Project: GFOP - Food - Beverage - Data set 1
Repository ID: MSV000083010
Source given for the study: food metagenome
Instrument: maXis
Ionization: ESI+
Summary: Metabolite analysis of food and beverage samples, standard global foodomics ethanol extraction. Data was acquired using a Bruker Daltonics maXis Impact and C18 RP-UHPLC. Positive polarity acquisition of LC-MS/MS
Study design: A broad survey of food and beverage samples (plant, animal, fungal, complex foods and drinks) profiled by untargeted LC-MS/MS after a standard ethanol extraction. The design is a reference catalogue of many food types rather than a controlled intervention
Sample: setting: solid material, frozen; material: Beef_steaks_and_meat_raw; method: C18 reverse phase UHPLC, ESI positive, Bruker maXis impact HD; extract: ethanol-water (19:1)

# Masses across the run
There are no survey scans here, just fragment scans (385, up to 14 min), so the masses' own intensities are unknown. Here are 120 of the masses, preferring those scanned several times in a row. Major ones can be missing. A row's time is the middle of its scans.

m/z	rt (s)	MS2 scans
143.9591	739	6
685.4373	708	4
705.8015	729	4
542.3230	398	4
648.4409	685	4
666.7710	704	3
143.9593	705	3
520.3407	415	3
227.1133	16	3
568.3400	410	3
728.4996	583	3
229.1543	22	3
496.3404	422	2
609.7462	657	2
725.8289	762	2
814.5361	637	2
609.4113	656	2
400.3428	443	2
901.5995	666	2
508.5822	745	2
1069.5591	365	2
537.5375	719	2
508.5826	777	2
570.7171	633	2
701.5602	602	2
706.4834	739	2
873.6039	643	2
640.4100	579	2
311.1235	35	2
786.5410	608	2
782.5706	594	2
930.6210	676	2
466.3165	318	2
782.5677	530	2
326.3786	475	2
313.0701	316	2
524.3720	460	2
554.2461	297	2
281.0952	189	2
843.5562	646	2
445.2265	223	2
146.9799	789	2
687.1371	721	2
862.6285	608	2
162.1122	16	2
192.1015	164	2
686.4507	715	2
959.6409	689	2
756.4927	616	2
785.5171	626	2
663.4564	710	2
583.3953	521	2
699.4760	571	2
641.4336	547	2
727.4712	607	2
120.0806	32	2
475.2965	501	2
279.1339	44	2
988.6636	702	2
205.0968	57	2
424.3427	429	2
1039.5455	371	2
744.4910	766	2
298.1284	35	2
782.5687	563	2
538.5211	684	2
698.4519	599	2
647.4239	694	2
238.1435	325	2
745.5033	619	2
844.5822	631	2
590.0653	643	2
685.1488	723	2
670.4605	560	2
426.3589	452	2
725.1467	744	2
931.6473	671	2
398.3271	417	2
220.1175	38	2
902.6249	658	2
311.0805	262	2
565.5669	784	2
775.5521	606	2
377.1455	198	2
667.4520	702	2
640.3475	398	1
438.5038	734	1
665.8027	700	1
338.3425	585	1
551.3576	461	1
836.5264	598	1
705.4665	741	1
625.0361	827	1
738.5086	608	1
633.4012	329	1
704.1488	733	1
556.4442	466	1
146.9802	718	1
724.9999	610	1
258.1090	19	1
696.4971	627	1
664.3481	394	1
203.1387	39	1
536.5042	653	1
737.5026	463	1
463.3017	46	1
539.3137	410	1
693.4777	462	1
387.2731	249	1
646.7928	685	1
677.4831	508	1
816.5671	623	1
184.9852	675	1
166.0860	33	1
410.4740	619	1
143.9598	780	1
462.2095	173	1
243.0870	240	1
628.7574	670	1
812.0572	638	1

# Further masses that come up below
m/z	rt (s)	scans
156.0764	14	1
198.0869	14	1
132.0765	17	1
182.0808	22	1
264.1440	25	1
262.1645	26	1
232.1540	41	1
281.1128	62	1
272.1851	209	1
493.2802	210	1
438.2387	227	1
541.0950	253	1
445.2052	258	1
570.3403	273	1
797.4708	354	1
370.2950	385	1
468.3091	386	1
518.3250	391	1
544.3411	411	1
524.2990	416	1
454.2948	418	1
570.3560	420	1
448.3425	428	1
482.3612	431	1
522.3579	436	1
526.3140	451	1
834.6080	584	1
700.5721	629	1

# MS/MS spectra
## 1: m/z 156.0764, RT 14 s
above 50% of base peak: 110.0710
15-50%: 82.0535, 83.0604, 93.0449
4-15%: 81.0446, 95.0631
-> histidine, C6H9N3O2, [M+H]+, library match (level 2). SMILES NC(Cc1cnc[nH]1)C(=O)O A positional isomer or stereoisomer could give the same spectrum. Belongs to Carboxylic acids and derivatives.
Assigned peaks:
- 81.0446: C4H5N2+ (*Cc1cnc[nH]1)
- 83.0604: C4H7N2+ (*Cc1cnc[nH]1)
- 93.0449: C5H5N2+
- 110.0710: C5H8N3+ histidine immonium

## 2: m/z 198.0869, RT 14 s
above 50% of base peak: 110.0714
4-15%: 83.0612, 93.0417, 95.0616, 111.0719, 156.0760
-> [M+H]+ of N-Acetylhistidine (C8H11N3O3); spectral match. CC(=O)NC(Cc1cnc[nH]1)C(=O)O Isomers are not excluded. Class: Carboxylic acids and derivatives.
Assigned peaks:
- 83.0612: C4H7N2+ (*Cc1cnc[nH]1)
- 95.0616: C5H7N2+
- 110.0714: C5H8N3+ histidine immonium
- 156.0760: C6H10N3O2+

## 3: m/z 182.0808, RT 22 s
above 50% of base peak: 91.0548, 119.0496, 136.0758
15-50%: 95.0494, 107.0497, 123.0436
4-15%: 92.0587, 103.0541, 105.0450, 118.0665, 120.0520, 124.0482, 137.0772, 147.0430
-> Tyrosine, C9H11NO3, [M+H]+, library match (level 2). SMILES NC(Cc1ccc(O)cc1)C(=O)O Stereochemistry is not determined.
Assigned peaks:
- 91.0548: C7H7+ benzyl/tropylium
- 95.0494: C6H7O+ (*c1ccc(O)cc1)
- 103.0541: C8H7+
- 107.0497: C7H7O+ hydroxybenzyl
- 119.0496: C8H7O+
- 123.0436: C7H7O2+
- 136.0758: C8H10NO+ tyrosine immonium
- 147.0430: C9H7O2+

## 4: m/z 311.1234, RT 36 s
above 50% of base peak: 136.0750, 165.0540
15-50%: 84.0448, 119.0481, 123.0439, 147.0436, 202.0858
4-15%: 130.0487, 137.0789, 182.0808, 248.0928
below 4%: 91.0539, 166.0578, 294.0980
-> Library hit: Glutamyltyrosine; C14H18N2O6; [M+H]+; NC(CCC(O)=NC(Cc1ccc(O)cc1)C(=O)O)C(=O)O. (Carboxylic acids and derivatives).
Assigned peaks:
- 84.0448: C4H6NO+
- 91.0539: C7H7+ benzyl/tropylium
- 119.0481: C8H7O+
- 123.0439: C7H7O2+
- 130.0487: C5H8NO3+
- 136.0750: C8H10NO+ tyrosine immonium
- 147.0436: C9H7O2+
- 165.0540: C9H9O3+ (*C(Cc1ccc(O)cc1)C(=O)O)
- 182.0808: C9H12NO3+
- 202.0858: C12H12NO2+
- 248.0928: C13H14NO4+
- 294.0980: C14H16NO6+

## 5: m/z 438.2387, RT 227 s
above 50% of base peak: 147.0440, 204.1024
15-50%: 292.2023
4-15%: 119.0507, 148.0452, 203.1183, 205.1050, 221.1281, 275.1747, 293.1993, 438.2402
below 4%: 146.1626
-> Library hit: Dicoumaroyl Spermidine; C25H31N3O4; [M+H]+; c1cc(C=CC(=O)NCCCNCCCCNC(=O)C=Cc2ccc(O)cc2)ccc1O.
Assigned peaks:
- 147.0440: C9H7O2+ coumaroyl acylium
- 203.1183: C12H15N2O+
- 204.1024: C12H14NO2+ (*CCCNC(=O)C=Cc1ccc(O)cc1)
- 221.1281: C12H17N2O2+ (*NCCCNC(=O)C=Cc1ccc(O)cc1)
- 275.1747: C16H23N2O2+
- 292.2023: C16H26N3O2+
- 293.1993: C20H25N2+
- 438.2402: C25H32N3O4+ precursor

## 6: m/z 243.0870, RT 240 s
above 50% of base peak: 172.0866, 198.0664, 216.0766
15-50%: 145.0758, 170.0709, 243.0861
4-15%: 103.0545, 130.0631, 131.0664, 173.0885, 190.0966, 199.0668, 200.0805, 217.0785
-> Level 2: lumichrome | C12H10N4O2 | [M+H]+ | Cc1cc2nc3nc(O)nc(O)c3nc2cc1C.
Assigned peaks:
- 103.0545: C8H7+
- 145.0758: C9H9N2+
- 170.0709: C10H8N3+
- 172.0866: C10H10N3+
- 198.0664: C11H8N3O+
- 200.0805: C11H10N3O+
- 216.0766: C11H10N3O2+
- 243.0861: C12H11N4O2+ precursor

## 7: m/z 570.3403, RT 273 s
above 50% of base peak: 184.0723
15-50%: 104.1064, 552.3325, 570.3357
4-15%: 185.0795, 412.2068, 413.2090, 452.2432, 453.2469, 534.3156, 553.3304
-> Tentatively the lipid LPC 18:1;O3 (C26H52NO10P, [M+H]+). Confidence 0.91.
Assigned peaks:
- 104.1064: C5H14NO+
- 184.0723: C5H15NO4P+
- 185.0795: C9H13O4+
- 412.2068: C17H35NO8P+
- 452.2432: C20H39NO8P+
- 534.3156: C26H49NO8P+
- 552.3325: C26H51NO9P+
- 570.3357: C26H53NO10P+ precursor

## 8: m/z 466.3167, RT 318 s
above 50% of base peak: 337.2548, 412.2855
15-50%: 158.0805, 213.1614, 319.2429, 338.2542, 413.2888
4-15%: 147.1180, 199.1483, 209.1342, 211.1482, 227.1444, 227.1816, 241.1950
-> Formula C26H43NO6, ion [M+H]+. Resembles glycocholic acid (CC(CCC(=O)NCC(=O)O)C1CCC2C3C(O)CC4CC(O)CCC4(C)C3CC(O)C12C) but not peak for peak; possibly an isomer. The isomer glycohyocholic acid (CC(CCC(=O)NCC(=O)O)C1CCC2C3C(O)C(O)C4CC(O)CCC4(C)C3CCC12C) fits about as well.
Assigned peaks:
- 147.1180: C11H15+
- 158.0805: C7H12NO3+
- 199.1483: C15H19+
- 209.1342: C16H17+
- 211.1482: C16H19+
- 227.1444: C16H19O+
- 241.1950: C18H25+
- 319.2429: C24H31+
- 337.2548: C24H33O+
- 412.2855: C26H38NO3+

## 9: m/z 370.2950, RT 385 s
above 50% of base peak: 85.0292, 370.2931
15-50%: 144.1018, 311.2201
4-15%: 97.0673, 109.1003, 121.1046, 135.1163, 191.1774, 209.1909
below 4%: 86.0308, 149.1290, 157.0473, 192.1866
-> Lipid: CAR 14:1 (C21H39NO4, [M+H]+).
Assigned peaks:
- 85.0292: C4H5O2+
- 109.1003: C8H13+
- 135.1163: C10H15+
- 144.1018: C7H14NO2+
- 209.1909: C14H25O+
- 311.2201: C18H31O4+
- 370.2931: C21H40NO4+ precursor

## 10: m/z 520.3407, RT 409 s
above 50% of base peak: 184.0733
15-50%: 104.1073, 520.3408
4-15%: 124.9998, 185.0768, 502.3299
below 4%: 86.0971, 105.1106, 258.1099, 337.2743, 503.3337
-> Lipid: LPC 18:2 (C26H50NO7P, [M+H]+). The chain is known only by its carbons and double bonds.
Assigned peaks:
- 104.1073: C5H14NO+
- 124.9998: C2H6O4P+
- 184.0733: C5H15NO4P+
- 502.3299: C26H49NO6P+
- 520.3408: C26H51NO7P+ precursor

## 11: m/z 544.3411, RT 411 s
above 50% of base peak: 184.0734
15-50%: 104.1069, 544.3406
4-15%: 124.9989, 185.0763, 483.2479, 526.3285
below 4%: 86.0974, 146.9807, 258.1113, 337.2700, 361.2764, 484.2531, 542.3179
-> Likely the lipid LPC 20:4 (C28H50NO7P, [M+H]+). Confidence 0.88.
Assigned peaks:
- 104.1069: C5H14NO+
- 124.9989: C2H6O4P+
- 184.0734: C5H15NO4P+
- 526.3285: C28H49NO6P+
- 544.3406: C28H51NO7P+ precursor

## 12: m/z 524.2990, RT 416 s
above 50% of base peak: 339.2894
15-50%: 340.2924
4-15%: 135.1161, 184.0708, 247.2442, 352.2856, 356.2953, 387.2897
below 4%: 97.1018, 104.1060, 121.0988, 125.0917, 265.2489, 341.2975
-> Tentatively the lipid LPS 18:1 (C24H46NO9P, [M+H]+). Confidence 0.64.
Assigned peaks:
- 135.1161: C10H15+
- 339.2894: C21H39O3+
- 352.2856: C21H38NO3+

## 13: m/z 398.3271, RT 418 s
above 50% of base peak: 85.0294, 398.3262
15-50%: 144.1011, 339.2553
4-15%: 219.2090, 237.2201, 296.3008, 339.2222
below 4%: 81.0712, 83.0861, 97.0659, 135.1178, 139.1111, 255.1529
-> Fragments are those of a acylcarnitine. Mass fits CAR 16:1, C23H43NO4, as [M+H]+. The chain is known only by its carbons and double bonds.
Assigned peaks:
- 83.0861: C6H11+
- 85.0294: C4H5O2+
- 144.1011: C7H14NO2+
- 219.2090: C16H27+
- 237.2201: C16H29O+
- 339.2553: C20H35O4+
- 398.3262: C23H44NO4+ precursor

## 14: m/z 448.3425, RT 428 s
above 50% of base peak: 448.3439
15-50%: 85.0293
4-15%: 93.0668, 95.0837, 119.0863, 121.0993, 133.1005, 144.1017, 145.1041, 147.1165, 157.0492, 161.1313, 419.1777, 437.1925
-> Level 3: CAR 20:4 | C27H45NO4 | [M+H]+.
Assigned peaks:
- 85.0293: C4H5O2+
- 119.0863: C9H11+
- 133.1005: C10H13+
- 144.1017: C7H14NO2+
- 147.1165: C11H15+
- 157.0492: C7H9O4+
- 161.1313: C12H17+
- 448.3439: C27H46NO4+ precursor

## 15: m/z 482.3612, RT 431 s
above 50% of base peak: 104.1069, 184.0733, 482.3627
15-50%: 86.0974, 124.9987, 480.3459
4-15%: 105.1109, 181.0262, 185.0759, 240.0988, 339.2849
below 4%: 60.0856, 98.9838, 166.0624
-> Level 3: C24H52NO6P | [M+H]+ | LPC O-16:0 or isomer. Branching and the place of the chain on the backbone are not determined. Compound class: ether lysophosphatidylcholine.
Assigned peaks:
- 86.0974: C5H12N+
- 98.9838: H4O4P+
- 104.1069: C5H14NO+
- 124.9987: C2H6O4P+
- 166.0624: C5H13NO3P+
- 184.0733: C5H15NO4P+
- 482.3627: C24H53NO6P+ precursor

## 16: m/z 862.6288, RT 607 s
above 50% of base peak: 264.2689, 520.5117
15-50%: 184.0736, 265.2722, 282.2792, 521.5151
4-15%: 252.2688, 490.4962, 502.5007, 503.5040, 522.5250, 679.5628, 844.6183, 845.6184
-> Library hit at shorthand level: Hex2Cer 18:1;O2/16:0 | C46H87NO13 | [M+H]+. Double-bond positions are not determined. Compound class: dihexosylceramide.
Assigned peaks:
- 252.2688: C17H34N+
- 264.2689: C18H34N+
- 282.2792: C18H36NO+
- 490.4962: C33H64NO+
- 502.5007: C34H64NO+
- 520.5117: C34H66NO2+
- 844.6183: C46H86NO12+

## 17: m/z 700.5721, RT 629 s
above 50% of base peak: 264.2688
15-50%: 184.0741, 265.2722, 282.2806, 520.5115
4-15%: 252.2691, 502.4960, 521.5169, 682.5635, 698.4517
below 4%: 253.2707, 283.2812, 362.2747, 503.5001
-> Level 3: HexCer 18:1;O2/16:0 | C40H77NO8 | [M+H]+. Double-bond positions are not determined.
Assigned peaks:
- 252.2691: C17H34N+
- 264.2688: C18H34N+
- 282.2806: C18H36NO+
- 502.4960: C34H64NO+
- 520.5115: C34H66NO2+
- 682.5635: C40H76NO7+

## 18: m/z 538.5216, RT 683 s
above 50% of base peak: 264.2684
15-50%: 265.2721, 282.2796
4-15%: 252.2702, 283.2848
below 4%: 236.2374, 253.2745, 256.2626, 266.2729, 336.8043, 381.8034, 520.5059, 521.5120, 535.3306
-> [M+H]+ of Cer 18:1;O2/16:0, C34H67NO3 (rule-based lipid annotation). Double-bond positions are not determined.
Assigned peaks:
- 252.2702: C17H34N+
- 264.2684: C18H34N+
- 282.2796: C18H36NO+

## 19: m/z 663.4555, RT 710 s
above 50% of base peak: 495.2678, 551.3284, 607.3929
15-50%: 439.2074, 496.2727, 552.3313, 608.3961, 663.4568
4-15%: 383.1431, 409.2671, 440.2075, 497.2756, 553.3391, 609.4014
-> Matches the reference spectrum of Tris(2,4-di-tert-butylphenyl)phosphate. Formula C42H63O4P, ion [M+H]+, structure CC(C)(C)c1ccc(OP(=O)(Oc2ccc(C(C)(C)C)cc2C(C)(C)C)Oc2ccc(C(C)(C)C)cc2C(C)(C)C)c(C(C)(C)C)c1. Belongs to Organic acids and derivatives / Organic phosphoric acids and derivatives.
Assigned peaks:
- 383.1431: C22H24O4P+
- 495.2678: C30H40O4P+
- 551.3284: C34H48O4P+
- 553.3391: C34H50O4P+
- 607.3929: C38H56O4P+
- 663.4568: C42H64O4P+ precursor

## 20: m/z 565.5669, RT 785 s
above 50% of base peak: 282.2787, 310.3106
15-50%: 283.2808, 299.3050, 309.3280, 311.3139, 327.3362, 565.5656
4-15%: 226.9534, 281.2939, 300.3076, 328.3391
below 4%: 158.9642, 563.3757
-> [M+H]+ of C36H72N2O2; a weak lead is N-[2-(hexadecanoylamino)ethyl]octadecanamide, CCCCCCCCCCCCCCCCCC(=O)NCCNC(=O)CCCCCCCCCCCCCCC or something close to it. Confidence 0.64. Likely class: Fatty Acyls.
Assigned peaks:
- 281.2939: C18H37N2+
- 282.2787: C18H36NO+
- 299.3050: C18H39N2O+
- 309.3280: C20H41N2+
- 310.3106: C20H40NO+
- 327.3362: C20H43N2O+
- 565.5656: C36H73N2O2+ precursor

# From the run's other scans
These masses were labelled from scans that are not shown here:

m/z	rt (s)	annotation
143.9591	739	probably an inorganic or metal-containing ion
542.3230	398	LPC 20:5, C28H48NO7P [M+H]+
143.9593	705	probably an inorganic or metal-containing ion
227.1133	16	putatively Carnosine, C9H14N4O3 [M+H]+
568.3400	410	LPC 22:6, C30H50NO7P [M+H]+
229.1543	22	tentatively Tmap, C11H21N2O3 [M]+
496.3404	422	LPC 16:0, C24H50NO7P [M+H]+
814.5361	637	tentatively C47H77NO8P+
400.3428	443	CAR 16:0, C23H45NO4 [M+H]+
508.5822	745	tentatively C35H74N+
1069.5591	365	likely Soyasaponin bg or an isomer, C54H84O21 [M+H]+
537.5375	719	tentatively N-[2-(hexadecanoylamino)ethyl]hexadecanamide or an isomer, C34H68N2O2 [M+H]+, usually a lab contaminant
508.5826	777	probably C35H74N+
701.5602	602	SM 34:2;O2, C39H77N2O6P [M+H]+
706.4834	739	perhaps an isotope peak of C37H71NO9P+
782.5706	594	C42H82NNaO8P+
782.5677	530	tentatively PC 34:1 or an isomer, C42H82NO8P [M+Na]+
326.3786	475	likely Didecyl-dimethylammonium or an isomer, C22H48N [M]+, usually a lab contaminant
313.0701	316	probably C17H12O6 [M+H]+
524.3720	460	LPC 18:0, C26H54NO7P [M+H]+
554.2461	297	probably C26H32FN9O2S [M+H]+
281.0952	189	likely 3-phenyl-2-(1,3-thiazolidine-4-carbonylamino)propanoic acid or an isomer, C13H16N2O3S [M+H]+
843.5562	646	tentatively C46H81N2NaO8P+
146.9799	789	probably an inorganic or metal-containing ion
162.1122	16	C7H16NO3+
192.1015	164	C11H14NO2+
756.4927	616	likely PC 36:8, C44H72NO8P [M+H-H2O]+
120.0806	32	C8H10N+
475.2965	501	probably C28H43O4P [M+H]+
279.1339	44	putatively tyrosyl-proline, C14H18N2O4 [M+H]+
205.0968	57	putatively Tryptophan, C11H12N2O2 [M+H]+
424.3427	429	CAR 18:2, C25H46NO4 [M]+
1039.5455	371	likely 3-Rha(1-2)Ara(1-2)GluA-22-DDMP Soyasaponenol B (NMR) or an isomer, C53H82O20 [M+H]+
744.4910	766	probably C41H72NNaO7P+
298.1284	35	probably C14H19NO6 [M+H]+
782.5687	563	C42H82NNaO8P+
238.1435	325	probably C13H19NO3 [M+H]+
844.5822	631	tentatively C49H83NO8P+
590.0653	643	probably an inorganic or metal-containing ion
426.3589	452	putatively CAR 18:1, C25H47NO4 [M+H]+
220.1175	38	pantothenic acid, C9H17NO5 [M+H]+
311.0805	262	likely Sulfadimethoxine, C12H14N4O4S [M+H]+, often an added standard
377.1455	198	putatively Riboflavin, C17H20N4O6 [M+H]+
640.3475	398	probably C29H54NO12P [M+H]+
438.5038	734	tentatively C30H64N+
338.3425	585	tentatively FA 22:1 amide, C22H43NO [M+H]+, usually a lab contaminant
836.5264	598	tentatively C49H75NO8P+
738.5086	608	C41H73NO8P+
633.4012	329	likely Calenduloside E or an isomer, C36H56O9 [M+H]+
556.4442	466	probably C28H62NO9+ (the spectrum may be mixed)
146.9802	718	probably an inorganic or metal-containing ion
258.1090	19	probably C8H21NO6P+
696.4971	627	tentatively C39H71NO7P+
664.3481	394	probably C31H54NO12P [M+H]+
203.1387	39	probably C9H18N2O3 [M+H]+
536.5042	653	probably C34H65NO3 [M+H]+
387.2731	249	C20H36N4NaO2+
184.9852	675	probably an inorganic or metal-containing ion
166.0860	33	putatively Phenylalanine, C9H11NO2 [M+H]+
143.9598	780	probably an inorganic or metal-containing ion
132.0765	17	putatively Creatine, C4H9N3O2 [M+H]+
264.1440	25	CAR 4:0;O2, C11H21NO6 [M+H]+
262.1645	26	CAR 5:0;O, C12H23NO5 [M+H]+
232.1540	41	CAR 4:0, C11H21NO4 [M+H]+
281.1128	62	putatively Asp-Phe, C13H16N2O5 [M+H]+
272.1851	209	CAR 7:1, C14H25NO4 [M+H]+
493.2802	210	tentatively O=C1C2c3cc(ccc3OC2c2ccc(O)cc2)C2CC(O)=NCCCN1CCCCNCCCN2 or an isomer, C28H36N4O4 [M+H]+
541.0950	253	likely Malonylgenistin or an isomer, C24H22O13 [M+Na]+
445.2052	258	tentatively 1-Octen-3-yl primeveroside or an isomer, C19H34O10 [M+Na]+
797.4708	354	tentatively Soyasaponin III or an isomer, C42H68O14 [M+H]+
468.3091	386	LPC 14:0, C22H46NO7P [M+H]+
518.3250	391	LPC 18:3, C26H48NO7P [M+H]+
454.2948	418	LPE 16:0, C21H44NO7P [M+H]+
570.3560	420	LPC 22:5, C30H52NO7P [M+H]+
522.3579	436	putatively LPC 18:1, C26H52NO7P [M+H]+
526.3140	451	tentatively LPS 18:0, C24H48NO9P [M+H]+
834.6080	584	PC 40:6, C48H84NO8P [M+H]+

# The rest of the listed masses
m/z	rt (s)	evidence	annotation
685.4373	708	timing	probably [M+Na]+ of the molecule that gives 663.4564 (putatively Tris(2,4-di-tert-butylphenyl)phosphate), usually a lab contaminant
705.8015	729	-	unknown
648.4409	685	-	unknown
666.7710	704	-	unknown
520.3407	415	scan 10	LPC 18:2, C26H50NO7P [M+H]+
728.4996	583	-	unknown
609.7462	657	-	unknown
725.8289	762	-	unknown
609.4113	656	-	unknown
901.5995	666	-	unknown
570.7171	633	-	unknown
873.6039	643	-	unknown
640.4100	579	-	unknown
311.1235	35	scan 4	putatively Glutamyltyrosine, C14H18N2O6 [M+H]+
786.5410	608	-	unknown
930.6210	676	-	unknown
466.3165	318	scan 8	tentatively glycocholic acid or an isomer, C26H43NO6 [M+H]+
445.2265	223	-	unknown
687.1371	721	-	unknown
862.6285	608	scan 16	putatively Hex2Cer 18:1;O2/16:0, C46H87NO13 [M+H]+
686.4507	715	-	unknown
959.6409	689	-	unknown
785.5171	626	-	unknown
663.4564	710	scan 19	putatively Tris(2,4-di-tert-butylphenyl)phosphate, C42H63O4P [M+H]+, usually a lab contaminant
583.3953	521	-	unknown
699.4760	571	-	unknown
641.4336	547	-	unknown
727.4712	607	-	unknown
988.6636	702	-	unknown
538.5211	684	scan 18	Cer 18:1;O2/16:0, C34H67NO3 [M+H]+
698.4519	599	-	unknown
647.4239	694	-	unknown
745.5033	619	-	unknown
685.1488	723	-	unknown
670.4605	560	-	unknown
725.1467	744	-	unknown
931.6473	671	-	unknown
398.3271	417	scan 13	CAR 16:1, C23H43NO4 [M+H]+
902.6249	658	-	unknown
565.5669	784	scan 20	tentatively N-[2-(hexadecanoylamino)ethyl]octadecanamide or an isomer, C36H72N2O2 [M+H]+, usually a lab contaminant
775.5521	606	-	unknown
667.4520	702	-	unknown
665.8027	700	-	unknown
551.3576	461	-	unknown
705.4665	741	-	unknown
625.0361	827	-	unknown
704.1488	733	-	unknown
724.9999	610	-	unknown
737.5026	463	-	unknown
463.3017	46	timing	probably [2M+H]+ of the molecule that gives 232.1540 (CAR 4:0)
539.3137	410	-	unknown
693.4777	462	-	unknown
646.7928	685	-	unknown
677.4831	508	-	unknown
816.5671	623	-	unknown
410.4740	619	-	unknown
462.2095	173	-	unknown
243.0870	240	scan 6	putatively lumichrome, C12H10N4O2 [M+H]+
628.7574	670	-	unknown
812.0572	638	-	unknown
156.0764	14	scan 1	putatively histidine, C6H9N3O2 [M+H]+
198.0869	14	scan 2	putatively N-Acetylhistidine, C8H11N3O3 [M+H]+
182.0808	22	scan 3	putatively Tyrosine, C9H11NO3 [M+H]+
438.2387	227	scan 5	putatively Dicoumaroyl Spermidine, C25H31N3O4 [M+H]+
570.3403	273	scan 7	tentatively LPC 18:1;O3, C26H52NO10P [M+H]+
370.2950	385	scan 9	CAR 14:1, C21H39NO4 [M+H]+
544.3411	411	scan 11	likely LPC 20:4, C28H50NO7P [M+H]+
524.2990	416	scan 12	tentatively LPS 18:1, C24H46NO9P [M+H]+
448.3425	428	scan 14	CAR 20:4, C27H45NO4 [M+H]+
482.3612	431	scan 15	tentatively LPC O-16:0 or an isomer, C24H52NO6P [M+H]+
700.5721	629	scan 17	HexCer 18:1;O2/16:0, C40H77NO8 [M+H]+

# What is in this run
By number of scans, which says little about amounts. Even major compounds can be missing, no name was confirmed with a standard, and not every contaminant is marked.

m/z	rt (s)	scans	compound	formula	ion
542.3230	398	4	LPC 20:5	C28H48NO7P	[M+H]+
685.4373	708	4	putatively Tris(2,4-di-tert-butylphenyl)phosphate, usually a lab contaminant	C42H63O4P	probably [M+Na]+
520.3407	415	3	LPC 18:2	C26H50NO7P	[M+H]+
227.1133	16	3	putatively Carnosine	C9H14N4O3	[M+H]+
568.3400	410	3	LPC 22:6	C30H50NO7P	[M+H]+
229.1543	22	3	tentatively Tmap	C11H21N2O3	[M]+
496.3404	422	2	LPC 16:0	C24H50NO7P	[M+H]+
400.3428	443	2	CAR 16:0	C23H45NO4	[M+H]+
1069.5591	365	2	likely Soyasaponin bg or an isomer	C54H84O21	[M+H]+
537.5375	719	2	tentatively N-[2-(hexadecanoylamino)ethyl]hexadecanamide or an isomer, usually a lab contaminant	C34H68N2O2	[M+H]+
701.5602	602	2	SM 34:2;O2	C39H77N2O6P	[M+H]+
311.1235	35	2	putatively Glutamyltyrosine	C14H18N2O6	[M+H]+
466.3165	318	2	tentatively glycocholic acid or an isomer	C26H43NO6	[M+H]+
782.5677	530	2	tentatively PC 34:1 or an isomer	C42H82NO8P	[M+Na]+
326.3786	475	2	likely Didecyl-dimethylammonium or an isomer, usually a lab contaminant	C22H48N	[M]+
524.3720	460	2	LPC 18:0	C26H54NO7P	[M+H]+
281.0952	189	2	likely 3-phenyl-2-(1,3-thiazolidine-4-carbonylamino)propanoic acid or an isomer	C13H16N2O3S	[M+H]+
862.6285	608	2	putatively Hex2Cer 18:1;O2/16:0	C46H87NO13	[M+H]+
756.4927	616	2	likely PC 36:8	C44H72NO8P	[M+H-H2O]+
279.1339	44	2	putatively tyrosyl-proline	C14H18N2O4	[M+H]+
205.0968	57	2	putatively Tryptophan	C11H12N2O2	[M+H]+
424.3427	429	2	CAR 18:2	C25H46NO4	[M]+
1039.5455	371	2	likely 3-Rha(1-2)Ara(1-2)GluA-22-DDMP Soyasaponenol B (NMR) or an isomer	C53H82O20	[M+H]+
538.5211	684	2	Cer 18:1;O2/16:0	C34H67NO3	[M+H]+
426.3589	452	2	putatively CAR 18:1	C25H47NO4	[M+H]+
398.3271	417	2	CAR 16:1	C23H43NO4	[M+H]+
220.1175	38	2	pantothenic acid	C9H17NO5	[M+H]+
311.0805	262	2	likely Sulfadimethoxine, often an added standard	C12H14N4O4S	[M+H]+
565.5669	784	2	tentatively N-[2-(hexadecanoylamino)ethyl]octadecanamide or an isomer, usually a lab contaminant	C36H72N2O2	[M+H]+
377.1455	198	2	putatively Riboflavin	C17H20N4O6	[M+H]+
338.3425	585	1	tentatively FA 22:1 amide, usually a lab contaminant	C22H43NO	[M+H]+
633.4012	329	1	likely Calenduloside E or an isomer	C36H56O9	[M+H]+
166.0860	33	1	putatively Phenylalanine	C9H11NO2	[M+H]+
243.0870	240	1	putatively lumichrome	C12H10N4O2	[M+H]+
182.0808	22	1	putatively Tyrosine	C9H11NO3	[M+H]+
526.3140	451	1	tentatively LPS 18:0	C24H48NO9P	[M+H]+
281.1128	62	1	putatively Asp-Phe	C13H16N2O5	[M+H]+
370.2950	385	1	CAR 14:1	C21H39NO4	[M+H]+
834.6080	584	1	PC 40:6	C48H84NO8P	[M+H]+
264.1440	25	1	CAR 4:0;O2	C11H21NO6	[M+H]+
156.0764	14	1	putatively histidine	C6H9N3O2	[M+H]+
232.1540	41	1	CAR 4:0	C11H21NO4	[M+H]+
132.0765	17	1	putatively Creatine	C4H9N3O2	[M+H]+
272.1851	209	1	CAR 7:1	C14H25NO4	[M+H]+
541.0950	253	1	likely Malonylgenistin or an isomer	C24H22O13	[M+Na]+
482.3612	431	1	tentatively LPC O-16:0 or an isomer	C24H52NO6P	[M+H]+
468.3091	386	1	LPC 14:0	C22H46NO7P	[M+H]+
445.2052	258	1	tentatively 1-Octen-3-yl primeveroside or an isomer	C19H34O10	[M+Na]+
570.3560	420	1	LPC 22:5	C30H52NO7P	[M+H]+
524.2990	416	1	tentatively LPS 18:1	C24H46NO9P	[M+H]+
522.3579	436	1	putatively LPC 18:1	C26H52NO7P	[M+H]+
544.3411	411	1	likely LPC 20:4	C28H50NO7P	[M+H]+
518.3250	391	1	LPC 18:3	C26H48NO7P	[M+H]+
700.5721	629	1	HexCer 18:1;O2/16:0	C40H77NO8	[M+H]+
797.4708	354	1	tentatively Soyasaponin III or an isomer	C42H68O14	[M+H]+
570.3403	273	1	tentatively LPC 18:1;O3	C26H52NO10P	[M+H]+
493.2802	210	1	tentatively O=C1C2c3cc(ccc3OC2c2ccc(O)cc2)C2CC(O)=NCCCN1CCCCNCCCN2 or an isomer	C28H36N4O4	[M+H]+
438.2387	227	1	putatively Dicoumaroyl Spermidine	C25H31N3O4	[M+H]+
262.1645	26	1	CAR 5:0;O	C12H23NO5	[M+H]+
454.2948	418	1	LPE 16:0	C21H44NO7P	[M+H]+
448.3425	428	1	CAR 20:4	C27H45NO4	[M+H]+
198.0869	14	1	putatively N-Acetylhistidine	C8H11N3O3	[M+H]+